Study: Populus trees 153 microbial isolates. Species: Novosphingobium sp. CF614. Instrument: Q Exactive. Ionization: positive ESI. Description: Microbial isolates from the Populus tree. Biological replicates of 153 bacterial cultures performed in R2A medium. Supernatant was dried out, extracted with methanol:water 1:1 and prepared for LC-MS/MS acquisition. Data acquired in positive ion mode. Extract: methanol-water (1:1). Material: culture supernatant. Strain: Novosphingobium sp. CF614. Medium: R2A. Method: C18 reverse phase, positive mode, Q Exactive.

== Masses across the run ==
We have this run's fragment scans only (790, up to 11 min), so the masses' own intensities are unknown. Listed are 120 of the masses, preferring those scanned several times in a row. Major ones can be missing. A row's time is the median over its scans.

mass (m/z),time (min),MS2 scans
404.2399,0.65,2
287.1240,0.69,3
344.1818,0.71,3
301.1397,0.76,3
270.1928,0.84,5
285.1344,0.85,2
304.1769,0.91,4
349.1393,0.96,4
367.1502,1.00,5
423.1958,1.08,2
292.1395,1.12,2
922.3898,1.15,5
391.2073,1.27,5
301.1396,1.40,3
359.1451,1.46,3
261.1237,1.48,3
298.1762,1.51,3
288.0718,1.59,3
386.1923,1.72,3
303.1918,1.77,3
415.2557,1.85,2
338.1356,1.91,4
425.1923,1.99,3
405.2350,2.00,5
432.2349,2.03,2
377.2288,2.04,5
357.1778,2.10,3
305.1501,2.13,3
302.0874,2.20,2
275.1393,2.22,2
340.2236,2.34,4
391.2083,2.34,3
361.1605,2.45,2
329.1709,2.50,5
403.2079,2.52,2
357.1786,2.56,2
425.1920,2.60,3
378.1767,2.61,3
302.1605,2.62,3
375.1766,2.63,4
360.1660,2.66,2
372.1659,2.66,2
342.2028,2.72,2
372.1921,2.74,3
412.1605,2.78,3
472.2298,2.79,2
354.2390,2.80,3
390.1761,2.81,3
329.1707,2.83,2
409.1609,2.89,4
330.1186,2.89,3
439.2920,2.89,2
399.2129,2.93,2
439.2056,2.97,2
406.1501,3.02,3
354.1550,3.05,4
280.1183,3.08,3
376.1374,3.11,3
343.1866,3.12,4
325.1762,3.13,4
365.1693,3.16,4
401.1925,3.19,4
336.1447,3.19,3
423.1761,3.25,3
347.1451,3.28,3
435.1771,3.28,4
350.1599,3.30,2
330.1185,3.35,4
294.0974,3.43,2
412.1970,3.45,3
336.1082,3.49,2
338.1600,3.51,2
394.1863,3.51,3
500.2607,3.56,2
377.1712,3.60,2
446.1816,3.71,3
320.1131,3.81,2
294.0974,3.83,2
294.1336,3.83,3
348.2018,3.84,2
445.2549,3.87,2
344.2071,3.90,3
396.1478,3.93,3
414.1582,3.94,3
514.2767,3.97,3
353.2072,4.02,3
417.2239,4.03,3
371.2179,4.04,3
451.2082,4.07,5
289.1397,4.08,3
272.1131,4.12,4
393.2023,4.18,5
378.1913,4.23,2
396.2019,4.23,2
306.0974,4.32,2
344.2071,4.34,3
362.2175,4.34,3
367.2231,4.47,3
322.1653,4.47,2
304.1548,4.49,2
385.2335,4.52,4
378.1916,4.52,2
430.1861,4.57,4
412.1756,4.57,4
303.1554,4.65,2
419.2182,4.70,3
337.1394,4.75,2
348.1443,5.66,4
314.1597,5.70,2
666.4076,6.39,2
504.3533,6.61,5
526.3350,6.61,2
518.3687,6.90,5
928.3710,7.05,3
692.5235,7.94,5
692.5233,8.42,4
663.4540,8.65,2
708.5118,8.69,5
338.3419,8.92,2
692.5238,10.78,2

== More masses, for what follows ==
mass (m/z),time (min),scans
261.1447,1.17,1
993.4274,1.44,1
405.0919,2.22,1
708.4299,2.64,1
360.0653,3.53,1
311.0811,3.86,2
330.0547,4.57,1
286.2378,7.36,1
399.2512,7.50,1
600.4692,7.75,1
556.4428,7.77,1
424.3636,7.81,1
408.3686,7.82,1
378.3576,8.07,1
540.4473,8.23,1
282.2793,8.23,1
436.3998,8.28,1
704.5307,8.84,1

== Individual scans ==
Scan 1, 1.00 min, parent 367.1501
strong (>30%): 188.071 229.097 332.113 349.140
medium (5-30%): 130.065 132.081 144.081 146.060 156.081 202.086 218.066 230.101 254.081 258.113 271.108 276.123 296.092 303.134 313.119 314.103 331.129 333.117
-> Likely 1-beta-D-Glucopyranosyl-L-tryptophan, NC(Cc1cn(C2OC(CO)C(O)C(O)C2O)c2ccccc12)C(=O)O or a close isomer (C17H22N2O7, [M+H]+). Estimated probability 0.84.
Peak assignments: 130.065 C9H8N+ | 132.081 C9H10N+ | 144.081 C10H10N+ | 146.060 C9H8NO+ | 156.081 C11H10N+ | 188.071 C11H10NO2+ | 202.086 C12H12NO2+ | 218.066 C8H12NO6+ | 229.097 C13H13N2O2+ | 254.081 C15H12NO3+ | 258.113 C15H16NO3+ | 271.108 C15H15N2O3+ | 276.123 C15H18NO4+ | 296.092 C17H14NO4+ | 303.134 C16H19N2O4+ | 313.119 C17H17N2O4+ | 314.103 C17H16NO5+ | 331.129 C17H19N2O5+ | 332.113 C17H18NO6+ | 349.140 C17H21N2O6+

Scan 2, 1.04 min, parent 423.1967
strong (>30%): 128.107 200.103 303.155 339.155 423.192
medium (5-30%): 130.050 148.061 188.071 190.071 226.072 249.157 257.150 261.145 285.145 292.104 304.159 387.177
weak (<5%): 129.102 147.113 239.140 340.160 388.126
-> Tentatively N-Fructosyl isoleucylglutamate, CCC(C)C(NCC1(O)OCC(O)C(O)C1O)C(=O)NC(CCC(=O)O)C(=O)O or a related isomer (C17H30N2O10, [M+H]+). Estimated probability 0.50.
Peak assignments: 128.107 C7H14NO+ | 130.050 C5H8NO3+ | 148.061 C5H10NO4+ | 188.071 C11H10NO2+ | 190.071 C7H12NO5+ | 226.072 C10H12NO5+ | 239.140 C12H19N2O3+ | 257.150 C12H21N2O4+ | 261.145 C11H21N2O5+ | 285.145 C13H21N2O5+ | 303.155 C13H23N2O6+ | 339.155 C16H23N2O6+ | 387.177 C17H27N2O8+

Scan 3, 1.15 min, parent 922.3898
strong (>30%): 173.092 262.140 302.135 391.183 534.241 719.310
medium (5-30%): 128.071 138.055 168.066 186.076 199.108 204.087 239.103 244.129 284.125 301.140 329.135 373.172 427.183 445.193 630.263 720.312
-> Formula C37H59N7O20, ion [M+H]+. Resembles (NAG)(anNAM)-AemA (CC(=O)NC1C(OC2C3COC(O3)C(NC(C)=O)C2OC(C)C(=O)NC(C)C(=O)NC(CCC(=O)NC(CCCC(N)C(=O)O)C(=O)NC(C)C(=O)O)C(=O)O)OC(CO)C(O)C1O) but not peak for peak; possibly an isomer. Compound class: Organic acids and derivatives / Carboxylic acids and derivatives.
Peak assignments: 128.071 C6H10NO2+ | 138.055 C7H8NO2+ | 168.066 C8H10NO3+ | 173.092 C7H13N2O3+ | 186.076 C8H12NO4+ | 199.108 C9H15N2O3+ | 204.087 C8H14NO5+ | 239.103 C11H15N2O4+ | 244.129 C10H18N3O4+ | 262.140 C10H20N3O5+ | 301.140 C13H21N2O6+ | 302.135 C12H20N3O6+

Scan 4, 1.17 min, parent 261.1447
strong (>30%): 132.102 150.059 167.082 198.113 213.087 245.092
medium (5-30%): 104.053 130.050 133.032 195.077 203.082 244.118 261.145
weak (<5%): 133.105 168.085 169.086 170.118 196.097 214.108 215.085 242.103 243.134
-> Likely gamma-Glutamylleucine, CC(C)CC(NC(=O)CCC(N)C(=O)O)C(=O)O or a close isomer (C11H20N2O5, [M+H]+). Estimated probability 0.72. Likely class: Carboxylic acids and derivatives.
Peak assignments: 130.050 C5H8NO3+ | 132.102 C6H14NO2+ | 167.082 C8H11N2O2+ | 195.077 C9H11N2O3+ | 196.097 C10H14NO3+ | 198.113 C10H16NO3+ | 213.087 C9H13N2O4+ | 244.118 C11H18NO5+ | 261.145 C11H21N2O5+ precursor
Chance of each structure for C11H20N2O5 [M+H]+: gamma-Glutamylleucine, CC(C)CC(NC(=O)CCC(N)C(=O)O)C(=O)O, p=0.28 | gamma-Glu-Ile, CCC(C)C(NC(=O)CCC(N)C(=O)O)C(=O)O, p=0.09 | other, p=0.63

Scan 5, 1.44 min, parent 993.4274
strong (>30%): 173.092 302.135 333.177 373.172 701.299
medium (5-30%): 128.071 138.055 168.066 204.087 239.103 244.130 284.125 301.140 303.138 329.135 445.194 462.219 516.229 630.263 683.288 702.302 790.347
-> Tentatively CC(=O)NC1C(OC2C3COC(O3)C(NC(C)=O)C2OC(C)C(=O)NC(C)C(=O)NC(CCC(=O)NC(CCCC(N)C(=O)O)C(=O)NC(C)C(=O)NC(C)C(=O)O)C(=O)O)OC(CO)C(O)C1O or a related isomer (C40H64N8O21, [M+H]+). Estimated probability 0.51. Likely class: Carboxylic acids and derivatives.
Peak assignments: 128.071 C6H10NO2+ | 138.055 C7H8NO2+ | 168.066 C8H10NO3+ | 173.092 C7H13N2O3+ | 204.087 C8H14NO5+ | 239.103 C11H15N2O4+ | 244.130 C10H18N3O4+ | 301.140 C13H21N2O6+ | 302.135 C12H20N3O6+ | 333.177 C13H25N4O6+ | 790.347 C32H52N7O16+
Chance of each structure for C40H64N8O21 [M+H]+: CC(=O)NC1C(OC2C3COC(O3)C(NC(C)=O)C2OC(C)C(=O)NC(C)C(=O)NC(CCC(=O)NC(CCCC(N)C(=O)O)C(=O)NC(C)C(=O)NC(C)C(=O)O)C(=O)O)OC(CO)C(O)C1O, p=0.18 | other, p=0.82

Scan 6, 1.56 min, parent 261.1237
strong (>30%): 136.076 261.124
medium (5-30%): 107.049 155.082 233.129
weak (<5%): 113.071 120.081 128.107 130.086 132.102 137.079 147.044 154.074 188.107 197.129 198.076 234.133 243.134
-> C14H16N2O3, [M+H]+: cyclo(tyrosyl-prolyl) or an isomer (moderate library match). O=C1C(Cc2ccc(O)cc2)N=C(O)C2CCCN12. Compound class: Organic acids and derivatives / Carboxylic acids and derivatives.
Peak assignments: 107.049 C7H7O+ | 113.071 C5H9N2O+ | 136.076 C8H10NO+ | 147.044 C9H7O2+ | 155.082 C7H11N2O2+ | 188.107 C12H14NO+ | 233.129 C13H17N2O2+ | 261.124 C14H17N2O3+ precursor

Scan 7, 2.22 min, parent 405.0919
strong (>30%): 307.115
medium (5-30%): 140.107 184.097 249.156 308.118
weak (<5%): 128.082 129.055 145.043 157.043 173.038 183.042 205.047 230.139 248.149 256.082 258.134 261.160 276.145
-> [M+H]+ of C12H25N2O7PS2; best candidate, uncertain: CSSCCNC(=O)CCNC(=O)C(O)C(C)(C)COP(=O)(O)O. Estimated probability 0.70.
Peak assignments: 140.107 C8H14NO+ | 145.043 C5H9N2OS+ | 157.043 C6H9N2OS+ | 184.097 C9H14NO3+ | 307.115 C12H23N2O3S2+
Chance of each structure for C12H25N2O7PS2 [M+H]+: CSSCCNC(=O)CCNC(=O)C(O)C(C)(C)COP(=O)(O)O, p=0.70 | other, p=0.30

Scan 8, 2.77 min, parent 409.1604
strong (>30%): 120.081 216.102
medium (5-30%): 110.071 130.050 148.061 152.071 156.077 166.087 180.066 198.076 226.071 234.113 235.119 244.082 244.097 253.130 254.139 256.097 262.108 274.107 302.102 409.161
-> Tentatively O=C(O)CCCC(=O)NC(CCC(=O)O)C(=O)NC(Cc1ccccc1)C(=O)O or a related isomer (C19H24N2O8, [M+H]+). Estimated probability 0.52. Likely class: Carboxylic acids and derivatives.
Peak assignments: 120.081 C8H10N+ | 130.050 C5H8NO3+ | 148.061 C5H10NO4+ | 152.071 C8H10NO2+ | 166.087 C9H12NO2+ | 180.066 C9H10NO3+ | 198.076 C9H12NO4+ | 216.102 C13H14NO2+ | 226.071 C10H12NO5+ | 234.113 C13H16NO3+ | 244.082 C10H14NO6+ | 244.097 C14H14NO3+ | 254.139 C13H20NO4+ | 256.097 C15H14NO3+ | 262.108 C14H16NO4+ | 274.107 C15H16NO4+ | 302.102 C16H16NO5+ | 409.161 C19H25N2O8+ precursor
Chance of each structure for C19H24N2O8 [M+H]+: O=C(O)CCCC(=O)NC(CCC(=O)O)C(=O)NC(Cc1ccccc1)C(=O)O, p=0.33 | other, p=0.67

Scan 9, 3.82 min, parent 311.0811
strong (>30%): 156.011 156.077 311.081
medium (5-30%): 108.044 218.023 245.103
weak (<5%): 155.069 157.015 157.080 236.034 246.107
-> Neutral formula C12H14N4O4S ([M+H]+); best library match Sulfadimethoxine, SMILES COc1cc(NS(=O)(=O)c2ccc(N)cc2)nc(OC)n1. Class: Benzenoids / Benzene and substituted derivatives.
Peak assignments: 108.044 C6H6NO+ | 156.011 C6H6NO2S+ (*S(=O)(=O)c1ccc(N)cc1) | 156.077 C6H10N3O2+ (*Nc1cc(OC)nc(OC)n1) | 218.023 C6H8N3O4S+ (*S(=O)(=O)Nc1cc(OC)nc(OC)n1) | 245.103 C12H13N4O2+ | 311.081 C12H15N4O4S+ precursor

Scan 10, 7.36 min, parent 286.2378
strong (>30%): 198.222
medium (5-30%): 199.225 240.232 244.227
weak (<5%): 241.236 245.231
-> Tentatively 2-acetamidotetradecanoic acid, CCCCCCCCCCCCC(NC(C)=O)C(=O)O or a related isomer (C16H31NO3, [M+H]+). Estimated probability 0.55. Likely class: Carboxylic acids and derivatives.
Peak assignments: 198.222 C13H28N+ | 240.232 C15H30NO+ | 244.227 C14H30NO2+

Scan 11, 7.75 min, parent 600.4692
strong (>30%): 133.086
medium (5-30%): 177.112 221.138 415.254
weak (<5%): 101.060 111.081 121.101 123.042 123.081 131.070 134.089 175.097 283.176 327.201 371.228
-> Likely Polidocanol, CCCCCCCCCCCCOCCOCCOCCOCCOCCOCCOCCOCCOCCO or a close isomer (C30H62O10, [M+NH4]+). Estimated probability 0.76. Likely class: Organooxygen compounds.
Peak assignments: 123.081 C8H11O+ | 133.086 C6H13O3+ | 177.112 C8H17O4+ | 221.138 C10H21O5+ | 415.254 C18H39O10+

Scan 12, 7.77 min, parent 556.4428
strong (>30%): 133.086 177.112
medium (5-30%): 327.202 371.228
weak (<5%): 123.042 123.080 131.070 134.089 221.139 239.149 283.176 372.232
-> Tentatively Octaethylene glycol monododecyl ether, CCCCCCCCCCCCOCCOCCOCCOCCOCCOCCOCCOCCO or a related isomer (C28H58O9, [M+NH4]+). Estimated probability 0.68. Likely class: Organooxygen compounds.
Peak assignments: 133.086 C6H13O3+ | 177.112 C8H17O4+ | 221.139 C10H21O5+ | 283.176 C12H27O7+ | 327.202 C14H31O8+ | 371.228 C16H35O9+

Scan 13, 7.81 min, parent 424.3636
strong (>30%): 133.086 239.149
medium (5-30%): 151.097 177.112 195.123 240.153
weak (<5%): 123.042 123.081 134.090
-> Likely Laureth-5, CCCCCCCCCCCCOCCOCCOCCOCCOCCO or a close isomer (C22H46O6, [M+NH4]+). Estimated probability 0.79. Likely class: Organooxygen compounds.
Peak assignments: 151.097 C6H15O4+ | 195.123 C8H19O5+ | 239.149 C10H23O6+
Chance of each structure for C22H46O6 [M+NH4]+: Laureth-5, CCCCCCCCCCCCOCCOCCOCCOCCOCCO, p=0.44 | CCCCCCCCCCC(C)OCCOCCOCCOCCOCCO, p=0.17 | CCCCCCCCCC(CC)OCCOCCOCCOCCOCCO, p=0.04 | CCCCCCCC(CCCC)OCCOCCOCCOCCOCCO, p=0.03 | other, p=0.32

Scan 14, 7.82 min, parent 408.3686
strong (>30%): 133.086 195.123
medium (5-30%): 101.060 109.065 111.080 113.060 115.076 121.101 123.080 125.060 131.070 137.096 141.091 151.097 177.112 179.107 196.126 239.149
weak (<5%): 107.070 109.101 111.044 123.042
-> Tentatively 2-[2-[2-(2-tetradecoxyethoxy)ethoxy]ethoxy]ethanol, CCCCCCCCCCCCCCOCCOCCOCCOCCO or a related isomer (C22H46O5, [M+NH4]+). Estimated probability 0.67.
Peak assignments: 101.060 C5H9O2+ | 107.070 C4H11O3+ | 109.065 C7H9O+ | 109.101 C8H13+ | 111.044 C6H7O2+ | 111.080 C7H11O+ | 113.060 C6H9O2+ | 115.076 C6H11O2+ | 121.101 C9H13+ | 123.080 C8H11O+ | 125.060 C7H9O2+ | 131.070 C6H11O3+ | 137.096 C9H13O+ | 141.091 C8H13O2+ | 151.097 C6H15O4+ | 195.123 C8H19O5+

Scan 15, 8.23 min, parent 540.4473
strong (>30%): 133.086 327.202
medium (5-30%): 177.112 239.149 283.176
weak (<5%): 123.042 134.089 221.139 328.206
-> Tentatively CCCCCCCCCCCCCCOCCOCCOCCOCCOCCOCCOCCO or a related isomer (C28H58O8, [M+NH4]+). Estimated probability 0.51. Likely class: Organooxygen compounds.
Peak assignments: 239.149 C10H23O6+ | 283.176 C12H27O7+ | 327.202 C14H31O8+

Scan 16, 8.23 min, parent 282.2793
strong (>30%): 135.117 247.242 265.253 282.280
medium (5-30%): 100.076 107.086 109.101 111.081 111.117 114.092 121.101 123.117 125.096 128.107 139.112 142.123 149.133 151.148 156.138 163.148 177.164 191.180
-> A weak lead: FA 18:1 amide, C18H35NO, [M+H]+. Estimated probability 0.52.
Peak assignments: 100.076 C5H10NO+ | 107.086 C8H11+ | 109.101 C8H13+ | 111.081 C7H11O+ | 111.117 C8H15+ | 114.092 C6H12NO+ | 121.101 C9H13+ | 123.117 C9H15+ | 125.096 C8H13O+ | 128.107 C7H14NO+ | 135.117 C10H15+ | 139.112 C9H15O+ | 142.123 C8H16NO+ | 149.133 C11H17+ | 151.148 C11H19+ | 156.138 C9H18NO+ | 247.242 C18H31+ | 265.253 C18H33O+ | 282.280 C18H36NO+ precursor

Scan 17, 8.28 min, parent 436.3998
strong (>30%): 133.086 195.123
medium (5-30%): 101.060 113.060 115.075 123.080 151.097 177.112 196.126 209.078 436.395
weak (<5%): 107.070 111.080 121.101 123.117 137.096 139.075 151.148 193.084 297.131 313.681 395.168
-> Tentatively 2-[2-[2-(2-hexadecoxyethoxy)ethoxy]ethoxy]ethanol, CCCCCCCCCCCCCCCCOCCOCCOCCOCCO or a related isomer (C24H50O5, [M+NH4]+). Estimated probability 0.68. Likely class: Organooxygen compounds.
Peak assignments: 101.060 C5H9O2+ | 113.060 C6H9O2+ | 115.075 C6H11O2+ | 121.101 C9H13+ | 123.080 C8H11O+ | 137.096 C9H13O+ | 151.097 C6H15O4+ | 195.123 C8H19O5+

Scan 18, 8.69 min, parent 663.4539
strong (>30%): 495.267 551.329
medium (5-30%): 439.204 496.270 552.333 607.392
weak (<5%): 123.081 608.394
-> [M+H]+ of C42H63O4P, probably Tris(2,4-di-tert-butylphenyl)phosphate, CC(C)(C)c1ccc(OP(=O)(Oc2ccc(C(C)(C)C)cc2C(C)(C)C)Oc2ccc(C(C)(C)C)cc2C(C)(C)C)c(C(C)(C)C)c1. Estimated probability 0.83. Likely class: Organic phosphoric acids and derivatives.
Peak assignments: 439.204 C26H32O4P+ | 495.267 C30H40O4P+ | 551.329 C34H48O4P+ | 607.392 C38H56O4P+
Chance of each structure for C42H63O4P [M+H]+: Tris(2,4-di-tert-butylphenyl)phosphate, CC(C)(C)c1ccc(OP(=O)(Oc2ccc(C(C)(C)C)cc2C(C)(C)C)Oc2ccc(C(C)(C)C)cc2C(C)(C)C)c(C(C)(C)C)c1, p=0.83 | other, p=0.17

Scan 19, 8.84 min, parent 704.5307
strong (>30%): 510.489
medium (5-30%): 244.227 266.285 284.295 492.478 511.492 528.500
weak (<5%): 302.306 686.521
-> Likely Alpha-Galactouronosylceramide II, CCCCCCCCCCCCCCCC(O)C(COC1OC(C(=O)O)C(O)C(O)C1O)NC(=O)C(O)CCCCCCCCCCCC or a close isomer (C38H73NO10, [M+H]+). Estimated probability 0.74. Likely class: Sphingolipids.
Peak assignments: 244.227 C14H30NO2+ | 266.285 C18H36N+ | 284.295 C18H38NO+ | 492.478 C32H62NO2+ | 510.489 C32H64NO3+ | 528.500 C32H66NO4+

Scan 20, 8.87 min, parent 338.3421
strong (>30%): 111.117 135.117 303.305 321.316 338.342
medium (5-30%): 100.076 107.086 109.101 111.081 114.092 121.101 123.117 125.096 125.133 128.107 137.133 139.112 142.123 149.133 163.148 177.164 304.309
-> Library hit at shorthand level: FA 22:1 amide | C22H43NO | [M+H]+. Class: fatty acid amide.
Peak assignments: 109.101 C8H13+ | 111.117 C8H15+ | 114.092 C6H12NO+ | 121.101 C9H13+ | 123.117 C9H15+ | 125.133 C9H17+ | 128.107 C7H14NO+ | 135.117 C10H15+ | 137.133 C10H17+ | 139.112 C9H15O+ | 142.123 C8H16NO+ | 149.133 C11H17+ | 163.148 C12H19+ | 177.164 C13H21+ | 303.305 C22H39+ | 321.316 C22H41O+ | 338.342 C22H44NO+ precursor

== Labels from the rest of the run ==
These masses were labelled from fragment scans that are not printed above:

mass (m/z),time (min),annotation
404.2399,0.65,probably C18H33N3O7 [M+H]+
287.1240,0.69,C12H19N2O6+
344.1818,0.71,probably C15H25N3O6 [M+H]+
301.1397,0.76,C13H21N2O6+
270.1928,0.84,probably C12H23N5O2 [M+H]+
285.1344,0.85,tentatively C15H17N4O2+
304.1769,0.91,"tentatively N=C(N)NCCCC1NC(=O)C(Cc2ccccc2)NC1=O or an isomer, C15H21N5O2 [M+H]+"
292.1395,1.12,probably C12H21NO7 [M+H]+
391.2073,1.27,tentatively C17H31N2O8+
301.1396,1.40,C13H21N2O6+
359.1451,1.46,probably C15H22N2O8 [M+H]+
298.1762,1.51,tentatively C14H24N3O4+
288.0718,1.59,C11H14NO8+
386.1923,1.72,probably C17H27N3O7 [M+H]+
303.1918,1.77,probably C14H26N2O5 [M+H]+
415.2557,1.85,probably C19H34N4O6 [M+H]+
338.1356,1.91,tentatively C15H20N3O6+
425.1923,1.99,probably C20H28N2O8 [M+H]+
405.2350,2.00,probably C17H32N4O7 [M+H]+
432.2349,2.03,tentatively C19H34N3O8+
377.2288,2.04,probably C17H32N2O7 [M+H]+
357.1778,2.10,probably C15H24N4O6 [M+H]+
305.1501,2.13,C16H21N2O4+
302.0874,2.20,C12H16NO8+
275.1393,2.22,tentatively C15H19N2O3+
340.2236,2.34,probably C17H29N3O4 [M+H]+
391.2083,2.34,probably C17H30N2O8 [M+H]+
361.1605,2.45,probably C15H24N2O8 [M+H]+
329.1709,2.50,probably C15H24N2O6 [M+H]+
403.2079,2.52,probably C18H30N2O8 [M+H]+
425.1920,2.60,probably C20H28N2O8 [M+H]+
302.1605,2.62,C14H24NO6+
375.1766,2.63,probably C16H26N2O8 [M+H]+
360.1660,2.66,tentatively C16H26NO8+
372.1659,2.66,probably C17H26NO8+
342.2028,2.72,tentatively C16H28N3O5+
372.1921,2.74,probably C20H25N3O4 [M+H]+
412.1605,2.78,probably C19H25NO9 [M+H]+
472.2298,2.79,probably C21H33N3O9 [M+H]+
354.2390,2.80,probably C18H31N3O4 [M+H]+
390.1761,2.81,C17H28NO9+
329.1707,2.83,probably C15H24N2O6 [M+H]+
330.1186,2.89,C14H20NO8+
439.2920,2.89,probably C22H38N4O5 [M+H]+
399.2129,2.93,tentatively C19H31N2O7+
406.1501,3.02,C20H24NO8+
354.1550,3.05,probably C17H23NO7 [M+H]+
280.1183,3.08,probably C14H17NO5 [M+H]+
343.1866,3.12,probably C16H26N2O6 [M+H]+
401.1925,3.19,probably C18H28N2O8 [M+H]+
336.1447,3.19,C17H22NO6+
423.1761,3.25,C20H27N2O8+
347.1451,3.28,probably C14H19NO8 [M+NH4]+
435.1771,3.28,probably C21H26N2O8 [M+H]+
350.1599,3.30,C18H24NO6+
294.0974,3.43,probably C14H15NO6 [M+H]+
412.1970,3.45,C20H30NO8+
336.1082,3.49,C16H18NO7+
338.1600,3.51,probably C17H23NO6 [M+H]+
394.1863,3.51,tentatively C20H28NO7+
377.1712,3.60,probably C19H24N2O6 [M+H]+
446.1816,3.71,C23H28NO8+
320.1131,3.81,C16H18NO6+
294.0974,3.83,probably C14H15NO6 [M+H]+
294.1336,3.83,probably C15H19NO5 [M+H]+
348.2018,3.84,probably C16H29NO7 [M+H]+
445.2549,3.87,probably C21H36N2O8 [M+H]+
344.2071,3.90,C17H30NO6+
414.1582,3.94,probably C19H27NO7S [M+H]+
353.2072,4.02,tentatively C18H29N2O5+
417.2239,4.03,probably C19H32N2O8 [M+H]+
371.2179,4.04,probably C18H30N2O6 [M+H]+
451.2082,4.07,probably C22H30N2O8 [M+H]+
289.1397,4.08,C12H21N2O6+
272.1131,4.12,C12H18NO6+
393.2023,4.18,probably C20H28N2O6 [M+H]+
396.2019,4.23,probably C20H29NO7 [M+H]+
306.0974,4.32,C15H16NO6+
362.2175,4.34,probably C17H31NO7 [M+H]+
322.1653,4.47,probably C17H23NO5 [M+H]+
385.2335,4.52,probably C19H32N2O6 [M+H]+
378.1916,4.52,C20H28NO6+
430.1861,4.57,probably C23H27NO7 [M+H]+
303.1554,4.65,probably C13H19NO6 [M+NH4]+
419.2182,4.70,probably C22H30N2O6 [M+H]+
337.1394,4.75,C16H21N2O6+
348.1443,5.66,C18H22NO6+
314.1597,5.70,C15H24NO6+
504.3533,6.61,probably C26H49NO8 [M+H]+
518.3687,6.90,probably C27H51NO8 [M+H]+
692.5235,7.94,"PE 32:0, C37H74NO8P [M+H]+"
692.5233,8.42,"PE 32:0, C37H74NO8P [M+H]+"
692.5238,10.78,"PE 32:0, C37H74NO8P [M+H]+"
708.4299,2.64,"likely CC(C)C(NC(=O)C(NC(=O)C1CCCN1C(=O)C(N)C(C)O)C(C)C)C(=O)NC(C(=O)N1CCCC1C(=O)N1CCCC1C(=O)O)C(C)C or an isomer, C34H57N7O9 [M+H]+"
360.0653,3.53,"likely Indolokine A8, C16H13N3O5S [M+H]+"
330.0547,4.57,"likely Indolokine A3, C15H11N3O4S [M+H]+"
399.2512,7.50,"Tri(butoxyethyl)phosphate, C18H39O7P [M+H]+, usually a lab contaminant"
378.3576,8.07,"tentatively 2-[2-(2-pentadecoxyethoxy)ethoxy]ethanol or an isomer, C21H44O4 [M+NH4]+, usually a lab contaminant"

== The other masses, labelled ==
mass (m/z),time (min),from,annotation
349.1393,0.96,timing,probably [M+H-H2O]+ of the molecule that gives 367.1502 (likely 1-beta-D-Glucopyranosyl-L-tryptophan or an isomer)
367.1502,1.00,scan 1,"likely 1-beta-D-Glucopyranosyl-L-tryptophan or an isomer, C17H22N2O7 [M+H]+"
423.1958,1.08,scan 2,"tentatively N-Fructosyl isoleucylglutamate or an isomer, C17H30N2O10 [M+H]+"
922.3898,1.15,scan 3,"tentatively (NAG)(anNAM)-AemA or an isomer, C37H59N7O20 [M+H]+"
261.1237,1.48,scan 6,"tentatively cyclo(tyrosyl-prolyl) or an isomer, C14H16N2O3 [M+H]+"
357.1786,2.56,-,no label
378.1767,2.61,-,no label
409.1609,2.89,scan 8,"tentatively O=C(O)CCCC(=O)NC(CCC(=O)O)C(=O)NC(Cc1ccccc1)C(=O)O or an isomer, C19H24N2O8 [M+H]+"
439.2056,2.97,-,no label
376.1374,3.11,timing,probably [M+Na]+ of the molecule that gives 354.1550 (C17H23NO7)
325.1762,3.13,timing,probably [M+H-H2O]+ of the molecule that gives 343.1866 (C16H26N2O6)
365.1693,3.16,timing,probably [M+Na]+ of the molecule that gives 343.1866 (C16H26N2O6)
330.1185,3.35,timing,probably [M+H]+ of the molecule that gives 347.1451 (C14H19NO8)
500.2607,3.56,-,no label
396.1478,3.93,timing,probably [M+H-H2O]+ of the molecule that gives 414.1582 (C19H27NO7S)
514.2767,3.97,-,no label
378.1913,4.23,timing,probably [M+H-H2O]+ of the molecule that gives 396.2019 (C20H29NO7)
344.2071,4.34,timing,probably [M+H-H2O]+ of the molecule that gives 362.2175 (C17H31NO7)
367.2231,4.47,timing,probably [M+H-H2O]+ of the molecule that gives 385.2335 (C19H32N2O6)
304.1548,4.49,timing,probably [M+H-H2O]+ of the molecule that gives 322.1653 (C17H23NO5)
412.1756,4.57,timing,probably [M+H-H2O]+ of the molecule that gives 430.1861 (C23H27NO7)
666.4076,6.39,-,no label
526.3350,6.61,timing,probably [M+Na]+ of the molecule that gives 504.3533 (C26H49NO8)
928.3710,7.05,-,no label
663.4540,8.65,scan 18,"likely Tris(2,4-di-tert-butylphenyl)phosphate, C42H63O4P [M+H]+, usually a lab contaminant"
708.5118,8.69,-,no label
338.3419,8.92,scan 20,"putatively FA 22:1 amide, C22H43NO [M+H]+, usually a lab contaminant"
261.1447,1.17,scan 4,"likely gamma-Glutamylleucine or an isomer, C11H20N2O5 [M+H]+"
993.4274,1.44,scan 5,"tentatively CC(=O)NC1C(OC2C3COC(O3)C(NC(C)=O)C2OC(C)C(=O)NC(C)C(=O)NC(CCC(=O)NC(CCCC(N)C(=O)O)C(=O)NC(C)C(=O)NC(C)C(=O)O)C(=O)O)OC(CO)C(O)C1O or an isomer, C40H64N8O21 [M+H]+"
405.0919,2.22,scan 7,"tentatively CSSCCNC(=O)CCNC(=O)C(O)C(C)(C)COP(=O)(O)O, C12H25N2O7PS2 [M+H]+"
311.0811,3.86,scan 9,"putatively Sulfadimethoxine, C12H14N4O4S [M+H]+, often an added standard"
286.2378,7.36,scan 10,"tentatively 2-acetamidotetradecanoic acid or an isomer, C16H31NO3 [M+H]+"
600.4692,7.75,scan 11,"likely Polidocanol or an isomer, C30H62O10 [M+NH4]+, usually a lab contaminant"
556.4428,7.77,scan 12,"tentatively Octaethylene glycol monododecyl ether or an isomer, C28H58O9 [M+NH4]+, usually a lab contaminant"
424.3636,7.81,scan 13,"likely Laureth-5 or an isomer, C22H46O6 [M+NH4]+, usually a lab contaminant"
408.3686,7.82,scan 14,"tentatively 2-[2-[2-(2-tetradecoxyethoxy)ethoxy]ethoxy]ethanol or an isomer, C22H46O5 [M+NH4]+, usually a lab contaminant"
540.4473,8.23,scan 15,"tentatively CCCCCCCCCCCCCCOCCOCCOCCOCCOCCOCCOCCO or an isomer, C28H58O8 [M+NH4]+, usually a lab contaminant"
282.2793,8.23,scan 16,"tentatively FA 18:1 amide, C18H35NO [M+H]+, usually a lab contaminant"
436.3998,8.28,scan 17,"tentatively 2-[2-[2-(2-hexadecoxyethoxy)ethoxy]ethoxy]ethanol or an isomer, C24H50O5 [M+NH4]+, usually a lab contaminant"
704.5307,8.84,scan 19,"likely Alpha-Galactouronosylceramide II or an isomer, C38H73NO10 [M+H]+"

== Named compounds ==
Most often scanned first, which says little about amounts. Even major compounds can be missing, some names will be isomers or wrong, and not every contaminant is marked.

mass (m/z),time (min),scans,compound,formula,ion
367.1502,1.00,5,likely 1-beta-D-Glucopyranosyl-L-tryptophan or an isomer,C17H22N2O7,[M+H]+
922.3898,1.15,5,tentatively (NAG)(anNAM)-AemA or an isomer,C37H59N7O20,[M+H]+
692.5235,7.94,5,PE 32:0,C37H74NO8P,[M+H]+
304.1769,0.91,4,tentatively N=C(N)NCCCC1NC(=O)C(Cc2ccccc2)NC1=O or an isomer,C15H21N5O2,[M+H]+
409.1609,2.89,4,tentatively O=C(O)CCCC(=O)NC(CCC(=O)O)C(=O)NC(Cc1ccccc1)C(=O)O or an isomer,C19H24N2O8,[M+H]+
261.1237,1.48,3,tentatively cyclo(tyrosyl-prolyl) or an isomer,C14H16N2O3,[M+H]+
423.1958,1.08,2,tentatively N-Fructosyl isoleucylglutamate or an isomer,C17H30N2O10,[M+H]+
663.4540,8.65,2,"likely Tris(2,4-di-tert-butylphenyl)phosphate, usually a lab contaminant",C42H63O4P,[M+H]+
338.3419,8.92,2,"putatively FA 22:1 amide, usually a lab contaminant",C22H43NO,[M+H]+
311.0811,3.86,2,"putatively Sulfadimethoxine, often an added standard",C12H14N4O4S,[M+H]+
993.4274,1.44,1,tentatively CC(=O)NC1C(OC2C3COC(O3)C(NC(C)=O)C2OC(C)C(=O)NC(C)C(=O)NC(CCC(=O)NC(CCCC(N)C(=O)O)C(=O)NC(C)C(=O)NC(C)C(=O)O)C(=O)O)OC(CO)C(O)C1O or an isomer,C40H64N8O21,[M+H]+
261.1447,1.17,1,likely gamma-Glutamylleucine or an isomer,C11H20N2O5,[M+H]+
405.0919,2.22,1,tentatively CSSCCNC(=O)CCNC(=O)C(O)C(C)(C)COP(=O)(O)O,C12H25N2O7PS2,[M+H]+
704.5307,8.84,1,likely Alpha-Galactouronosylceramide II or an isomer,C38H73NO10,[M+H]+
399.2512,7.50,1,"Tri(butoxyethyl)phosphate, usually a lab contaminant",C18H39O7P,[M+H]+
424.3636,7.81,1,"likely Laureth-5 or an isomer, usually a lab contaminant",C22H46O6,[M+NH4]+
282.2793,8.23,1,"tentatively FA 18:1 amide, usually a lab contaminant",C18H35NO,[M+H]+
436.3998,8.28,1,"tentatively 2-[2-[2-(2-hexadecoxyethoxy)ethoxy]ethoxy]ethanol or an isomer, usually a lab contaminant",C24H50O5,[M+NH4]+
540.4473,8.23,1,"tentatively CCCCCCCCCCCCCCOCCOCCOCCOCCOCCOCCOCCO or an isomer, usually a lab contaminant",C28H58O8,[M+NH4]+
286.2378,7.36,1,tentatively 2-acetamidotetradecanoic acid or an isomer,C16H31NO3,[M+H]+
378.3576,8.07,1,"tentatively 2-[2-(2-pentadecoxyethoxy)ethoxy]ethanol or an isomer, usually a lab contaminant",C21H44O4,[M+NH4]+
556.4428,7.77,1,"tentatively Octaethylene glycol monododecyl ether or an isomer, usually a lab contaminant",C28H58O9,[M+NH4]+
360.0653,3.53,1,likely Indolokine A8,C16H13N3O5S,[M+H]+
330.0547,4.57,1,likely Indolokine A3,C15H11N3O4S,[M+H]+
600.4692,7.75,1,"likely Polidocanol or an isomer, usually a lab contaminant",C30H62O10,[M+NH4]+
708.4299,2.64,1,likely CC(C)C(NC(=O)C(NC(=O)C1CCCN1C(=O)C(N)C(C)O)C(C)C)C(=O)NC(C(=O)N1CCCC1C(=O)N1CCCC1C(=O)O)C(C)C or an isomer,C34H57N7O9,[M+H]+
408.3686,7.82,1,"tentatively 2-[2-[2-(2-tetradecoxyethoxy)ethoxy]ethoxy]ethanol or an isomer, usually a lab contaminant",C22H46O5,[M+NH4]+